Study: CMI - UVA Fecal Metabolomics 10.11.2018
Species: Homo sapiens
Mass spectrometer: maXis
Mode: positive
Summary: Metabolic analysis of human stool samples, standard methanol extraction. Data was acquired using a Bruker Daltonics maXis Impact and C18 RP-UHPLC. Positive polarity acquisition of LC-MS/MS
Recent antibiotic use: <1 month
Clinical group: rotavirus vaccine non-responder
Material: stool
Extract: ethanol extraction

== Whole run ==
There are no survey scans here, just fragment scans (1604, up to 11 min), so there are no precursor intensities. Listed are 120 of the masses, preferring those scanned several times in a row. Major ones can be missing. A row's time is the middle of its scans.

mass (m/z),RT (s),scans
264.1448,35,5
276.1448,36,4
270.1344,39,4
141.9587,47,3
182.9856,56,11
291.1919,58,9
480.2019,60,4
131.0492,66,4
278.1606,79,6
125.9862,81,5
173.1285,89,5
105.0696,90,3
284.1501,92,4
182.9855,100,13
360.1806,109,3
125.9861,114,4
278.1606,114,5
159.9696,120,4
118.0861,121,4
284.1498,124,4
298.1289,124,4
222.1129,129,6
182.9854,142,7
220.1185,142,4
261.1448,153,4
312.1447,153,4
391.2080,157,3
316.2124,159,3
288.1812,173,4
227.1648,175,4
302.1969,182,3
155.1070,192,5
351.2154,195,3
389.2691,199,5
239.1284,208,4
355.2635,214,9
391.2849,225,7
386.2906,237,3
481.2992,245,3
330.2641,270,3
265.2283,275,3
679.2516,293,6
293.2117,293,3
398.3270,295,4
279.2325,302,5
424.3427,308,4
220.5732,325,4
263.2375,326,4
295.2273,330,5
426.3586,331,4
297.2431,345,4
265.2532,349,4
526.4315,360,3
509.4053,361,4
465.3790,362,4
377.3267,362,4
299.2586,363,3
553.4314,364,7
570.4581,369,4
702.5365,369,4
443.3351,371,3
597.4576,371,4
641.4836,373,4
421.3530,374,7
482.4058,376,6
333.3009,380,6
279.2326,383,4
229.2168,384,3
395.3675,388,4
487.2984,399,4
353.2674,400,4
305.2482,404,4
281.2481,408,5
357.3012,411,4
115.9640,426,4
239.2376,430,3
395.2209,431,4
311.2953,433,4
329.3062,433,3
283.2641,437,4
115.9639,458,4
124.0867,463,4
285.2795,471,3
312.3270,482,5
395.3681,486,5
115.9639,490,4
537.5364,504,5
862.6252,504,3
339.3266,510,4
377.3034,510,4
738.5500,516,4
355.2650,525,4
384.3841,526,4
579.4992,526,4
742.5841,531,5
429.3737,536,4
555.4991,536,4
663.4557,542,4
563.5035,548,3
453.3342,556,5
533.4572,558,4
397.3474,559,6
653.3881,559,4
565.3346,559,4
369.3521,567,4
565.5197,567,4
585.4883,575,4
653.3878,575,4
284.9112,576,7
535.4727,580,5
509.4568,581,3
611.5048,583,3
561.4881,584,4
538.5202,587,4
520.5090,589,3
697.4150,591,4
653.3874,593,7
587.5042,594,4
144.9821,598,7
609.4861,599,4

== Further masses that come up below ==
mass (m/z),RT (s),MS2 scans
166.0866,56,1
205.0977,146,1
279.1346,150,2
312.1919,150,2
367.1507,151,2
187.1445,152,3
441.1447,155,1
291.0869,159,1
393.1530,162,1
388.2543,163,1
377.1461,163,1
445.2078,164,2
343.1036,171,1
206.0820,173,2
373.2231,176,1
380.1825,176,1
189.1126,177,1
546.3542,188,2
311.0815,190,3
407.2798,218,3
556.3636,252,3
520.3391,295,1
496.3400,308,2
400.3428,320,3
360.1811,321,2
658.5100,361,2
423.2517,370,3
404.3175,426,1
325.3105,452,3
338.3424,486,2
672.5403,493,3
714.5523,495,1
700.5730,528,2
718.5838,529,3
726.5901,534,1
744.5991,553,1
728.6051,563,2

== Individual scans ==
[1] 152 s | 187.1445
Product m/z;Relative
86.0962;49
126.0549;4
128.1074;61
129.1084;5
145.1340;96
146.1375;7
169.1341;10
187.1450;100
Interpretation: N-(5-acetamidopentyl)acetamide, CC(=O)NCCCCCNC(C)=O; C9H18N2O2, [M+H]+. No standard was run. Likely class: Carboxylic acids and derivatives.
Chance of each structure for C9H18N2O2 [M+H]+:
  0.99 N-(5-acetamidopentyl)acetamide, CC(=O)NCCCCCNC(C)=O
  0.01 not listed
Fragment ions:
  m/z 86.0962 C5H12N+
  m/z 128.1074 C7H14NO+ from *CCCCCNC(C)=O
  m/z 145.1340 C7H17N2O+ (C2H2O lost)
  m/z 169.1341 C9H17N2O+ (H2O lost)
  m/z 187.1450 C9H19N2O2+ precursor

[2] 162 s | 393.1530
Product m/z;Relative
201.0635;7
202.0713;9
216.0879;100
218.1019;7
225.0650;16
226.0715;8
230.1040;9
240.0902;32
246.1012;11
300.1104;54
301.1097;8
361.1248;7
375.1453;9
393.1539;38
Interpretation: [M+H]+ of C16H20N6O6; best candidate, uncertain: COC(=O)NC(C(=O)OC)C(O)Cc1c(C)nc2n(C)c3nc[nH]c3c(=O)n12.
Chance of each structure for C16H20N6O6 [M+H]+:
  0.63 COC(=O)NC(C(=O)OC)C(O)Cc1c(C)nc2n(C)c3nc[nH]c3c(=O)n12
  0.03 COC(=O)NC(CC(O)c1c(C)nc2n(C)c3nc[nH]c3c(=O)n12)C(=O)OC (in silico)
  0.34 not listed
Fragment ions:
  m/z 202.0713 C8H12NO5+
  m/z 216.0879 C10H10N5O+
  m/z 218.1019 C9H16NO5+
  m/z 225.0650 C13H9N2O2+
  m/z 230.1040 C11H12N5O+
  m/z 240.0902 C14H12N2O2+•
  m/z 361.1248 C15H17N6O5+ (CH4O lost)
  m/z 393.1539 C16H21N6O6+ precursor

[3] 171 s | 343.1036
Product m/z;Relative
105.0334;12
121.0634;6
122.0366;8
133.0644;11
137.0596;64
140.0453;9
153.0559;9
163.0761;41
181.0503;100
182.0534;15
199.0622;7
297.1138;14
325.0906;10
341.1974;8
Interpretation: Tentatively COc1cc(C(=O)OCC2OC(O)C(O)C(O)C2O)cc(OC)c1O or a related isomer (C15H20O10, [M+H-H2O]+).
Chance of each structure for C15H20O10 [M+H-H2O]+:
  0.31 COc1cc(C(=O)OCC2OC(O)C(O)C(O)C2O)cc(OC)c1O
  0.09 Benzoic acid + 1O, 2MeO, O-Hex, COc1cc(C(=O)OC2OC(CO)C(O)C(O)C2O)cc(OC)c1O
  0.07 Glucosyringic acid, COc1cc(C(=O)O)cc(OC)c1OC1OC(CO)C(O)C(O)C1O
  0.03 COc1cc(C(=O)OC2C(O)OC(CO)C(O)C2O)cc(OC)c1O
  0.50 not listed
Fragment ions:
  m/z 105.0334 C7H5O+
  m/z 133.0644 C9H9O+
  m/z 137.0596 C8H9O2+
  m/z 163.0761 C10H11O2+
  m/z 181.0503 C9H9O4+

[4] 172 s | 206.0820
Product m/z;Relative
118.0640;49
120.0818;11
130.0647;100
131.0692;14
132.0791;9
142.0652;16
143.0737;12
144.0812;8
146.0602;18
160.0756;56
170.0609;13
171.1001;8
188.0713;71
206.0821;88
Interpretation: [M+H]+ of Indolelactic acid (C11H11NO3); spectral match. O=C(O)C(O)Cc1c[nH]c2ccccc12 No standard was run, so an isomer is possible. Belongs to Organoheterocyclic compounds > Indoles and derivatives.
Fragment ions:
  m/z 130.0647 C9H8N+ indolylmethyl (quinolinium)
  m/z 142.0652 C10H8N+ (CH2O2 + H2O lost)
  m/z 143.0737 C10H9N+•
  m/z 144.0812 C10H10N+ (CH2O3 lost)
  m/z 146.0602 C9H8NO+ (C2H4O2 lost)
  m/z 160.0756 C10H10NO+ (CH2O2 lost)
  m/z 170.0609 C11H8NO+ (2 H2O lost)
  m/z 188.0713 C11H10NO2+ (H2O lost)
  m/z 206.0821 C11H12NO3+ precursor

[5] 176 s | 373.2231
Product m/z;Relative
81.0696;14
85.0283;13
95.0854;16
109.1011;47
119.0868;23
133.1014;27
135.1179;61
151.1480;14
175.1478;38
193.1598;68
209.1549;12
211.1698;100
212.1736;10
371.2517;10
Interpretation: Tentatively CC1=C(CCC(C)OC2OC(CO)C(O)C(O)C2O)C(C)(C)CC(=O)C1 or a related isomer (C19H32O7, [M+H]+). Likely class: Fatty Acyls.
Fragment ions:
  m/z 81.0696 C6H9+
  m/z 85.0283 C4H5O2+
  m/z 95.0854 C7H11+
  m/z 109.1011 C8H13+
  m/z 133.1014 C10H13+
  m/z 135.1179 C10H15+
  m/z 151.1480 C11H19+
  m/z 175.1478 C13H19+
  m/z 193.1598 C13H21O+
  m/z 211.1698 C13H23O2+

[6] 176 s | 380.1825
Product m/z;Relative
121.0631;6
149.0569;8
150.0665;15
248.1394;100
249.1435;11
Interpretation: [M+H]+ of C18H25N3O6, probably CCCCCC(=O)Cc1cnc2ccn(C3OC(CO)C(O)C3O)c(=O)n12. Likely class: Pyrimidine nucleosides.
Chance of each structure for C18H25N3O6 [M+H]+:
  0.75 CCCCCC(=O)Cc1cnc2ccn(C3OC(CO)C(O)C3O)c(=O)n12
  0.25 not listed
Fragment ions:
  m/z 150.0665 C7H8N3O+
  m/z 248.1394 C13H18N3O2+ from *n1ccc2ncc(CC(=O)CCCCC)n2c1=O

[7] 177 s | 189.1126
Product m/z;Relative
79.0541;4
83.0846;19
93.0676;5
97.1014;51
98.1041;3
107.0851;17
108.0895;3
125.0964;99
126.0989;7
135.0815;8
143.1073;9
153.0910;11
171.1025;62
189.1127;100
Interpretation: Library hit: Azelaic acid; C9H16O4; [M+H]+; O=C(O)CCCCCCCC(=O)O. Class: Fatty Acyls.
Fragment ions:
  m/z 83.0846 C6H11+
  m/z 97.1014 C7H13+ (C2H4O4 lost)
  m/z 107.0851 C8H11+
  m/z 125.0964 C8H13O+ (CH2O2 + H2O lost)
  m/z 143.1073 C8H15O2+ (CH2O2 lost)
  m/z 153.0910 C9H13O2+ (2 H2O lost)
  m/z 171.1025 C9H15O3+ (H2O lost)
  m/z 189.1127 C9H17O4+ precursor

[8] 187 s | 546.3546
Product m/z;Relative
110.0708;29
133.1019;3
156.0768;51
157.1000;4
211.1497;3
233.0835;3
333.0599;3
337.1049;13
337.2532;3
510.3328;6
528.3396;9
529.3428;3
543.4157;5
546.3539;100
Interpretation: Tentatively His-CA, CC(CCC(=O)NC(Cc1cnc[nH]1)C(=O)O)C1CCC2C3C(O)CC4CC(O)CCC4(C)C3CC(O)C12C or a related isomer (C30H47N3O6, [M+H]+). Likely class: Steroids and steroid derivatives.
Fragment ions:
  m/z 110.0708 C5H8N3+
  m/z 133.1019 C10H13+
  m/z 156.0768 C6H10N3O2+
  m/z 337.2532 C24H33O+
  m/z 510.3328 C30H44N3O4+ (2 H2O lost)
  m/z 546.3539 C30H48N3O6+ precursor

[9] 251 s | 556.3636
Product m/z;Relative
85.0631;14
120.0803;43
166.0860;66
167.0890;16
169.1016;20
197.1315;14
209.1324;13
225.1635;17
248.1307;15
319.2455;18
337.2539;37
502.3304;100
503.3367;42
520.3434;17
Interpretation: Tentative: Phe-CA (C33H49NO6, [M+H]+), CC(CCC(=O)NC(Cc1ccccc1)C(=O)O)C1CCC2C3C(O)CC4CC(O)CCC4(C)C3CC(O)C12C, or a close isomer. Alternative with the same formula: Phe-gMCA (CC(CCC(=O)NC(Cc1ccccc1)C(=O)O)C1CCC2C3C(O)C(O)C4CC(O)CCC4(C)C3CCC12C).
Fragment ions:
  m/z 120.0803 C8H10N+
  m/z 166.0860 C9H12NO2+
  m/z 209.1324 C16H17+
  m/z 225.1635 C17H21+
  m/z 337.2539 C24H33O+
  m/z 502.3304 C33H44NO3+ (3 H2O lost)
  m/z 520.3434 C33H46NO4+ (2 H2O lost)

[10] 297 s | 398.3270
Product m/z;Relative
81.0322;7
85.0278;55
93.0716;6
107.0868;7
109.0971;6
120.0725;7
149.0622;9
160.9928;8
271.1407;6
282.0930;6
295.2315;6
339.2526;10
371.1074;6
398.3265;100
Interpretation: [M+H]+ of CAR 16:1, C23H43NO4 (rule-based lipid annotation). The chain is known only by its carbons and double bonds.
Fragment ions:
  m/z 85.0278 C4H5O2+
  m/z 339.2526 C20H35O4+ (C3H9N lost)
  m/z 398.3265 C23H44NO4+ precursor

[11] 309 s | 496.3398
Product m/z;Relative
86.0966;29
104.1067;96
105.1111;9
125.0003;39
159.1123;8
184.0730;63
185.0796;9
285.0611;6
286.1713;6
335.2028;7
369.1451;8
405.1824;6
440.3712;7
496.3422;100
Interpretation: Fragments are those of a lysophosphatidylcholine. Mass fits LPC 16:0, C24H50NO7P, as [M+H]+.
Fragment ions:
  m/z 86.0966 C5H12N+
  m/z 104.1067 C5H14NO+
  m/z 125.0003 C2H6O4P+
  m/z 184.0730 C5H15NO4P+
  m/z 496.3422 C24H51NO7P+ precursor

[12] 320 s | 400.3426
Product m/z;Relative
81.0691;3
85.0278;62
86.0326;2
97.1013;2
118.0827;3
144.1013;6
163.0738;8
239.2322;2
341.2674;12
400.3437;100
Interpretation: acylcarnitine; CAR 16:0; C23H45NO4; [M+H]+. The spectrum gives chain length, not branching or attachment site.
Fragment ions:
  m/z 81.0691 C6H9+
  m/z 85.0278 C4H5O2+
  m/z 144.1013 C7H14NO2+
  m/z 400.3437 C23H46NO4+ precursor

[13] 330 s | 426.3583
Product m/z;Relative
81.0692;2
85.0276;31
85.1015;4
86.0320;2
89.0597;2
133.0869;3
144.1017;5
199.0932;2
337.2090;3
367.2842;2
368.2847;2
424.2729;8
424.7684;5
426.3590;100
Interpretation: acylcarnitine; CAR 18:1; C25H47NO4; [M+H]+. Double-bond position and branching are not determined.
Fragment ions:
  m/z 81.0692 C6H9+
  m/z 85.0276 C4H5O2+
  m/z 85.1015 C6H13+
  m/z 144.1017 C7H14NO2+
  m/z 367.2842 C22H39O4+ (C3H9N lost)
  m/z 426.3590 C25H48NO4+ precursor

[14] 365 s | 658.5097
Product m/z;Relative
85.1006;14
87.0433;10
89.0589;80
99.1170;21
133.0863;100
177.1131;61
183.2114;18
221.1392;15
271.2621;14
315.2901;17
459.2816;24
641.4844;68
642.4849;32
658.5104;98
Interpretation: Tentatively C13-Alcohol-10-ethoxylate, CCCCCCCCCCCCCOCCOCCOCCOCCOCCOCCOCCOCCOCCOCCO or a related isomer (C33H68O11, [M+NH4]+). Likely class: Organooxygen compounds.
Chance of each structure for C33H68O11 [M+NH4]+:
  0.40 C13-Alcohol-10-ethoxylate, CCCCCCCCCCCCCOCCOCCOCCOCCOCCOCCOCCOCCOCCOCCO
  0.07 CC(C)CCCCCCCCCCOCCOCCOCCOCCOCCOCCOCCOCCOCCOCCO
  0.53 not listed
Fragment ions:
  m/z 85.1006 C6H13+
  m/z 87.0433 C4H7O2+
  m/z 89.0589 C4H9O2+
  m/z 99.1170 C7H15+
  m/z 133.0863 C6H13O3+
  m/z 177.1131 C8H17O4+
  m/z 183.2114 C13H27+
  m/z 221.1392 C10H21O5+
  m/z 315.2901 C19H39O3+
  m/z 459.2816 C20H43O11+
  m/z 641.4844 C33H69O11+ (NH3 lost)
  m/z 658.5104 C33H72NO11+ precursor

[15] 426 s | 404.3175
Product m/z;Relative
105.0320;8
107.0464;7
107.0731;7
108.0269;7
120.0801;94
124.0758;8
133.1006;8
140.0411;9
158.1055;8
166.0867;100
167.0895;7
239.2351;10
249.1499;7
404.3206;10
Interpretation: Likely Phe-C16:0, CCCCCCCCCCCCCCCC(=O)NC(Cc1ccccc1)C(=O)O or a close isomer (C25H41NO3, [M+H]+). Likely class: Carboxylic acids and derivatives.
Chance of each structure for C25H41NO3 [M+H]+:
  0.45 Phe-C16:0, CCCCCCCCCCCCCCCC(=O)NC(Cc1ccccc1)C(=O)O
  0.55 not listed
Fragment ions:
  m/z 120.0801 C8H10N+
  m/z 124.0758 C7H10NO+
  m/z 133.1006 C10H13+
  m/z 166.0867 C9H12NO2+
  m/z 404.3206 C25H42NO3+ precursor

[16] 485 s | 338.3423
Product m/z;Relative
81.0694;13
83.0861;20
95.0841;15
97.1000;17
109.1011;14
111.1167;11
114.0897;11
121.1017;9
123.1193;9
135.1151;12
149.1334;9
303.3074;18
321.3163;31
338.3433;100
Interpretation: A weak lead: FA 22:1 amide, C22H43NO, [M+H]+. This scan alone may not settle the call.
Fragment ions:
  m/z 81.0694 C6H9+
  m/z 83.0861 C6H11+
  m/z 109.1011 C8H13+
  m/z 111.1167 C8H15+
  m/z 121.1017 C9H13+
  m/z 149.1334 C11H17+
  m/z 321.3163 C22H41O+ (NH3 lost)
  m/z 338.3433 C22H44NO+ precursor

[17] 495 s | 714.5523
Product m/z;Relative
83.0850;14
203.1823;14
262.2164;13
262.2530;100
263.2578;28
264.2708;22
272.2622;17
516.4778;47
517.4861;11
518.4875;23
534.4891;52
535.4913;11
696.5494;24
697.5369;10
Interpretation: Probably HexCer 34:2;O3, C40H75NO9, as [M+H]+.
Fragment ions:
  m/z 83.0850 C6H11+
  m/z 262.2164 C17H28NO+
  m/z 262.2530 C18H32N+
  m/z 516.4778 C34H62NO2+
  m/z 517.4861 C34H63NO2+•
  m/z 534.4891 C34H64NO3+

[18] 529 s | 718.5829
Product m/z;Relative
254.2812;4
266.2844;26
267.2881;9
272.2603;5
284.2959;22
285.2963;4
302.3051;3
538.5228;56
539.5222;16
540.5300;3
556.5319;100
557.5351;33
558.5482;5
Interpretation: Probably HexCer 34:0;O3, C40H79NO9, as [M+H]+. This scan alone may not settle the call.
Fragment ions:
  m/z 266.2844 C18H36N+
  m/z 284.2959 C18H38NO+
  m/z 556.5319 C34H70NO4+

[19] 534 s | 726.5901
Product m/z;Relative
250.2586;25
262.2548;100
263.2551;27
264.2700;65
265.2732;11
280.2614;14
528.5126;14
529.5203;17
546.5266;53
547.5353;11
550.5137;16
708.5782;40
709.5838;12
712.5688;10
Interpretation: HexCer 18:1;O2/18:1, C42H79NO8, [M+H]+; hexosylceramide by its class-specific fragments. Double-bond positions are not determined.
Fragment ions:
  m/z 528.5126 C36H66NO+
  m/z 529.5203 C33H69O4+
  m/z 708.5782 C42H78NO7+ (H2O lost)

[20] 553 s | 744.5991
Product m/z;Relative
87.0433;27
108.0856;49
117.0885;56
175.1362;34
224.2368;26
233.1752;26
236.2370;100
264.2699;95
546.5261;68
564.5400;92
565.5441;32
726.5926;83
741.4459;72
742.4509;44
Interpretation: [M+H]+ of HexCer 36:1;O3, C42H81NO9.

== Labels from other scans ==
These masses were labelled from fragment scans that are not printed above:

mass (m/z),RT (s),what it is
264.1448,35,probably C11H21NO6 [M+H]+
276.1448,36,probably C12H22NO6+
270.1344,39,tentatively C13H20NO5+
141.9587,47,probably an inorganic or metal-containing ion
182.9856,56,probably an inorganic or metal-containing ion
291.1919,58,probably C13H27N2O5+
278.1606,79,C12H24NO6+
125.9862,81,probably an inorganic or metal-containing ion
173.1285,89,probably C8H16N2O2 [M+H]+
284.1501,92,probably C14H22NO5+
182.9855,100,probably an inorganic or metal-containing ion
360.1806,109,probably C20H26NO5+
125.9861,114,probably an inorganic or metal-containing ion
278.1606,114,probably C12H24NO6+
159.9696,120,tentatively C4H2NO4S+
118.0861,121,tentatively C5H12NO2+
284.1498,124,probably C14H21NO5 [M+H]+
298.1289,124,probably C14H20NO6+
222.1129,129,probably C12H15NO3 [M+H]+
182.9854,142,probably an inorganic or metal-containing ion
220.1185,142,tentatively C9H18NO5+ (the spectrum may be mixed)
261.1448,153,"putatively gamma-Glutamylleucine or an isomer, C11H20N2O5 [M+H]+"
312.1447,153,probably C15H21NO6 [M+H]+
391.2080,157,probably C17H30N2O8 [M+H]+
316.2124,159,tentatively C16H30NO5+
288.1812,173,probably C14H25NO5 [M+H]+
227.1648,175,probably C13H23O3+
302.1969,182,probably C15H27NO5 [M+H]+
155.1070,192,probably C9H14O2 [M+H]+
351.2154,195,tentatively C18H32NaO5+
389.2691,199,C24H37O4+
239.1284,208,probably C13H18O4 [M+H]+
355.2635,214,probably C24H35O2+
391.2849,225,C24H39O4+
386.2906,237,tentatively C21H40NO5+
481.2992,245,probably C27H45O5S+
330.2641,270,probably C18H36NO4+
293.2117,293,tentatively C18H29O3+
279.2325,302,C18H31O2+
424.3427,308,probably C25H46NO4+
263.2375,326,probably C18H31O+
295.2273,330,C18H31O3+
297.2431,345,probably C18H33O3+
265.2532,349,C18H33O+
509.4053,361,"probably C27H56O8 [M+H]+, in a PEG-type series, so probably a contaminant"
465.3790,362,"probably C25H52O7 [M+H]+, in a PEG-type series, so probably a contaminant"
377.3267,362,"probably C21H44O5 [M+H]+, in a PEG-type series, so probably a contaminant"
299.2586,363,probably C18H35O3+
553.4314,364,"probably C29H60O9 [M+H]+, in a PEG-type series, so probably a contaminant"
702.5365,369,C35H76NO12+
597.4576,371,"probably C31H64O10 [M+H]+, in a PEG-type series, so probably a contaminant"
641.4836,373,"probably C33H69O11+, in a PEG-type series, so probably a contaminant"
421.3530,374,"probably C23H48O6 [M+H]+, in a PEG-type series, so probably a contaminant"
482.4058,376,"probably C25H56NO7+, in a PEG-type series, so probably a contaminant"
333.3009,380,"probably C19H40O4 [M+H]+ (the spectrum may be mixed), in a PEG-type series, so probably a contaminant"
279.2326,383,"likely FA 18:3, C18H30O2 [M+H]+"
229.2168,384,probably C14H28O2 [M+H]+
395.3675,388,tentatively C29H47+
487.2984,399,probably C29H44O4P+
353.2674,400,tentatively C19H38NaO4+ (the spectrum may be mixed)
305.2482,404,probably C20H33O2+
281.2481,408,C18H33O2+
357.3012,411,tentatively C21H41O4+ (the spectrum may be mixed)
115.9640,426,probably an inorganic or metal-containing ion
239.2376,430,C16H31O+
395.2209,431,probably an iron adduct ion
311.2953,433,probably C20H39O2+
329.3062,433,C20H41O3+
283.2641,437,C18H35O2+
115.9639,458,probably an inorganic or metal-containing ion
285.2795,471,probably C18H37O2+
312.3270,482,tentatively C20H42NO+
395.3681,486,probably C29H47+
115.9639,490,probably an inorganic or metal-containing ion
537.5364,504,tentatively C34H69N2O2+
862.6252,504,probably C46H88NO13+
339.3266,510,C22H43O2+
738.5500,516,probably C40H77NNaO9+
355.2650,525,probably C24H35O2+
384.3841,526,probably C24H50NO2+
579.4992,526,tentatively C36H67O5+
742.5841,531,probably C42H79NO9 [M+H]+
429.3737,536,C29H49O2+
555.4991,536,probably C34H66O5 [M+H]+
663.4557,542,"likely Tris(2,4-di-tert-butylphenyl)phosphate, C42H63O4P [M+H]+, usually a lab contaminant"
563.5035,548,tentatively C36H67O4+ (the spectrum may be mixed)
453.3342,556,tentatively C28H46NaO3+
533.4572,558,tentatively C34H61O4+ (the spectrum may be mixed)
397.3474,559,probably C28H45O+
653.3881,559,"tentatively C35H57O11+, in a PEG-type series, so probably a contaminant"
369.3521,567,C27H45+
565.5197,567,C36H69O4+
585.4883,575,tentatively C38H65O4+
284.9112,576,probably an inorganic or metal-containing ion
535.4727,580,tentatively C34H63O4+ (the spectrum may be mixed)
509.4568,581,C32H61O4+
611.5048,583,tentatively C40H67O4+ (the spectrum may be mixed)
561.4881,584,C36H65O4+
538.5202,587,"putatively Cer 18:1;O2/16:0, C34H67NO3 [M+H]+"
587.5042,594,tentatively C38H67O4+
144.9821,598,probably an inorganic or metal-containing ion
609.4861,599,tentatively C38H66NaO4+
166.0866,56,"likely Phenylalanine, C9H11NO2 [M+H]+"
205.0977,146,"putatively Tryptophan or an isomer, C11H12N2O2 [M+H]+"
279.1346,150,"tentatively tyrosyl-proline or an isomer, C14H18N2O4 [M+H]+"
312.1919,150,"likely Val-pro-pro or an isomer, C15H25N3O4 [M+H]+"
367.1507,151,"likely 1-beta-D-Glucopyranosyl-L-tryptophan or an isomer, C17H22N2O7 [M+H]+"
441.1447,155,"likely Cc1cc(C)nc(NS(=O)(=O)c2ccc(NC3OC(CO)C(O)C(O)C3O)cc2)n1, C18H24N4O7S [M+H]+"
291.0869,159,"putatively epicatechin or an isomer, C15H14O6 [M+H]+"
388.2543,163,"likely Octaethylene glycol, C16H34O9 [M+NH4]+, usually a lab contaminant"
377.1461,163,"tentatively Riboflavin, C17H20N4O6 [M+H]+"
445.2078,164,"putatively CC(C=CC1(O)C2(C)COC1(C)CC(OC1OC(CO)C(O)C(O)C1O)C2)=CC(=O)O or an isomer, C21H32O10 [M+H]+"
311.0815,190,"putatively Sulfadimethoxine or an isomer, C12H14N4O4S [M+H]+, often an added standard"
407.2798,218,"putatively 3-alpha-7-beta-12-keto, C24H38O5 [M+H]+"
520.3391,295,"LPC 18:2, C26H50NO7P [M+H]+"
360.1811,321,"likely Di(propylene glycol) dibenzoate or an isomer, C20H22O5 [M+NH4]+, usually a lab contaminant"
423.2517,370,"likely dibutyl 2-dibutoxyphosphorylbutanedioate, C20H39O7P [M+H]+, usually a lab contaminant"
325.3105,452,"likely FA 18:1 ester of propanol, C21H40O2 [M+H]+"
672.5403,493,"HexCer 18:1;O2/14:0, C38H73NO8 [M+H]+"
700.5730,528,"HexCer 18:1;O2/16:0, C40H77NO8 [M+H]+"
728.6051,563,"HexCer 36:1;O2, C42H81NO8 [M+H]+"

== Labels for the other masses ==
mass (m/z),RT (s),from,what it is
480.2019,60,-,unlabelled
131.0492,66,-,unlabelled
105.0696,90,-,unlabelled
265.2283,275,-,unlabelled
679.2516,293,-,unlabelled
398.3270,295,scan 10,"CAR 16:1, C23H43NO4 [M+H]+"
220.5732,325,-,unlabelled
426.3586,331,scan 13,"CAR 18:1, C25H47NO4 [M+H]+"
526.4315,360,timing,"probably [M+NH4]+ of the molecule that gives 509.4053 (C27H56O8), in a PEG-type series, so probably a contaminant"
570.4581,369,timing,"probably [M+NH4]+ of the molecule that gives 553.4314 (C29H60O9), in a PEG-type series, so probably a contaminant"
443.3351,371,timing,"probably [M+Na]+ of the molecule that gives 421.3530 (C23H48O6), in a PEG-type series, so probably a contaminant"
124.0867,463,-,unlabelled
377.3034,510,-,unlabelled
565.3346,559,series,"probably a PEG-type polymer or detergent, one of a series with steps of C2H4O"
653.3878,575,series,"probably a PEG-type polymer or detergent, one of a series with steps of C2H4O"
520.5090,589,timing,probably [M+H-H2O]+ of the molecule that gives 538.5202 (putatively Cer 18:1;O2/16:0)
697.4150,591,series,"probably a PEG-type polymer or detergent, one of a series with steps of C2H4O"
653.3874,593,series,"probably a PEG-type polymer or detergent, one of a series with steps of C2H4O"
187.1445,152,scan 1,"N-(5-acetamidopentyl)acetamide, C9H18N2O2 [M+H]+"
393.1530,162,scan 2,"tentatively COC(=O)NC(C(=O)OC)C(O)Cc1c(C)nc2n(C)c3nc[nH]c3c(=O)n12, C16H20N6O6 [M+H]+"
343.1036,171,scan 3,"tentatively COc1cc(C(=O)OCC2OC(O)C(O)C(O)C2O)cc(OC)c1O or an isomer, C15H20O10 [M+H-H2O]+"
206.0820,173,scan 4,"putatively Indolelactic acid, C11H11NO3 [M+H]+"
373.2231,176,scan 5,"tentatively CC1=C(CCC(C)OC2OC(CO)C(O)C(O)C2O)C(C)(C)CC(=O)C1 or an isomer, C19H32O7 [M+H]+"
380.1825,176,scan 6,"likely CCCCCC(=O)Cc1cnc2ccn(C3OC(CO)C(O)C3O)c(=O)n12, C18H25N3O6 [M+H]+"
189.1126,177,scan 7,"putatively Azelaic acid, C9H16O4 [M+H]+"
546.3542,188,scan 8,"tentatively His-CA or an isomer, C30H47N3O6 [M+H]+"
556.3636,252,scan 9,"tentatively Phe-CA or an isomer, C33H49NO6 [M+H]+"
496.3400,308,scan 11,"LPC 16:0, C24H50NO7P [M+H]+"
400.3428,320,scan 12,"CAR 16:0, C23H45NO4 [M+H]+"
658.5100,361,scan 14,"tentatively C13-Alcohol-10-ethoxylate or an isomer, C33H68O11 [M+NH4]+, usually a lab contaminant"
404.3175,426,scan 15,"likely Phe-C16:0 or an isomer, C25H41NO3 [M+H]+"
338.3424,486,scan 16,"tentatively FA 22:1 amide, C22H43NO [M+H]+, usually a lab contaminant"
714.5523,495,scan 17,"likely HexCer 34:2;O3, C40H75NO9 [M+H]+"
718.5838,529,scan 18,"likely HexCer 34:0;O3, C40H79NO9 [M+H]+"
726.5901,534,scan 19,"HexCer 18:1;O2/18:1, C42H79NO8 [M+H]+"
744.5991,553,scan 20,"likely HexCer 36:1;O3, C42H81NO9 [M+H]+"

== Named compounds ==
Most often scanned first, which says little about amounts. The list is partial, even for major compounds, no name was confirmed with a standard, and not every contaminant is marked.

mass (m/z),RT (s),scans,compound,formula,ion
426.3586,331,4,CAR 18:1,C25H47NO4,[M+H]+
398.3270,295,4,CAR 16:1,C23H43NO4,[M+H]+
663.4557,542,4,"likely Tris(2,4-di-tert-butylphenyl)phosphate, usually a lab contaminant",C42H63O4P,[M+H]+
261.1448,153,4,putatively gamma-Glutamylleucine or an isomer,C11H20N2O5,[M+H]+
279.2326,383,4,likely FA 18:3,C18H30O2,[M+H]+
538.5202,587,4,putatively Cer 18:1;O2/16:0,C34H67NO3,[M+H]+
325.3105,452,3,likely FA 18:1 ester of propanol,C21H40O2,[M+H]+
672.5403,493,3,HexCer 18:1;O2/14:0,C38H73NO8,[M+H]+
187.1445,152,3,N-(5-acetamidopentyl)acetamide,C9H18N2O2,[M+H]+
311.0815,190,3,"putatively Sulfadimethoxine or an isomer, often an added standard",C12H14N4O4S,[M+H]+
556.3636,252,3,tentatively Phe-CA or an isomer,C33H49NO6,[M+H]+
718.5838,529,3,likely HexCer 34:0;O3,C40H79NO9,[M+H]+
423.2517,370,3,"likely dibutyl 2-dibutoxyphosphorylbutanedioate, usually a lab contaminant",C20H39O7P,[M+H]+
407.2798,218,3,putatively 3-alpha-7-beta-12-keto,C24H38O5,[M+H]+
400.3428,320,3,CAR 16:0,C23H45NO4,[M+H]+
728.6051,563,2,HexCer 36:1;O2,C42H81NO8,[M+H]+
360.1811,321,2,"likely Di(propylene glycol) dibenzoate or an isomer, usually a lab contaminant",C20H22O5,[M+NH4]+
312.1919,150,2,likely Val-pro-pro or an isomer,C15H25N3O4,[M+H]+
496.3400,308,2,LPC 16:0,C24H50NO7P,[M+H]+
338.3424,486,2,"tentatively FA 22:1 amide, usually a lab contaminant",C22H43NO,[M+H]+
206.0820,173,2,putatively Indolelactic acid,C11H11NO3,[M+H]+
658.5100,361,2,"tentatively C13-Alcohol-10-ethoxylate or an isomer, usually a lab contaminant",C33H68O11,[M+NH4]+
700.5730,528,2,HexCer 18:1;O2/16:0,C40H77NO8,[M+H]+
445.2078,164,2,putatively CC(C=CC1(O)C2(C)COC1(C)CC(OC1OC(CO)C(O)C(O)C1O)C2)=CC(=O)O or an isomer,C21H32O10,[M+H]+
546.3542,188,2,tentatively His-CA or an isomer,C30H47N3O6,[M+H]+
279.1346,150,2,tentatively tyrosyl-proline or an isomer,C14H18N2O4,[M+H]+
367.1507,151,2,likely 1-beta-D-Glucopyranosyl-L-tryptophan or an isomer,C17H22N2O7,[M+H]+
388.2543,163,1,"likely Octaethylene glycol, usually a lab contaminant",C16H34O9,[M+NH4]+
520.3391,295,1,LPC 18:2,C26H50NO7P,[M+H]+
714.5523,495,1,likely HexCer 34:2;O3,C40H75NO9,[M+H]+
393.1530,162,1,tentatively COC(=O)NC(C(=O)OC)C(O)Cc1c(C)nc2n(C)c3nc[nH]c3c(=O)n12,C16H20N6O6,[M+H]+
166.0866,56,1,likely Phenylalanine,C9H11NO2,[M+H]+
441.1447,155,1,likely Cc1cc(C)nc(NS(=O)(=O)c2ccc(NC3OC(CO)C(O)C(O)C3O)cc2)n1,C18H24N4O7S,[M+H]+
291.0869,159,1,putatively epicatechin or an isomer,C15H14O6,[M+H]+
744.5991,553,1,likely HexCer 36:1;O3,C42H81NO9,[M+H]+
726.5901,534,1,HexCer 18:1;O2/18:1,C42H79NO8,[M+H]+
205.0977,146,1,putatively Tryptophan or an isomer,C11H12N2O2,[M+H]+
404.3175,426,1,likely Phe-C16:0 or an isomer,C25H41NO3,[M+H]+
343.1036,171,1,tentatively COc1cc(C(=O)OCC2OC(O)C(O)C(O)C2O)cc(OC)c1O or an isomer,C15H20O10,[M+H-H2O]+
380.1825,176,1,likely CCCCCC(=O)Cc1cnc2ccn(C3OC(CO)C(O)C3O)c(=O)n12,C18H25N3O6,[M+H]+
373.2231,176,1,tentatively CC1=C(CCC(C)OC2OC(CO)C(O)C(O)C2O)C(C)(C)CC(=O)C1 or an isomer,C19H32O7,[M+H]+
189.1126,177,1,putatively Azelaic acid,C9H16O4,[M+H]+
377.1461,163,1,tentatively Riboflavin,C17H20N4O6,[M+H]+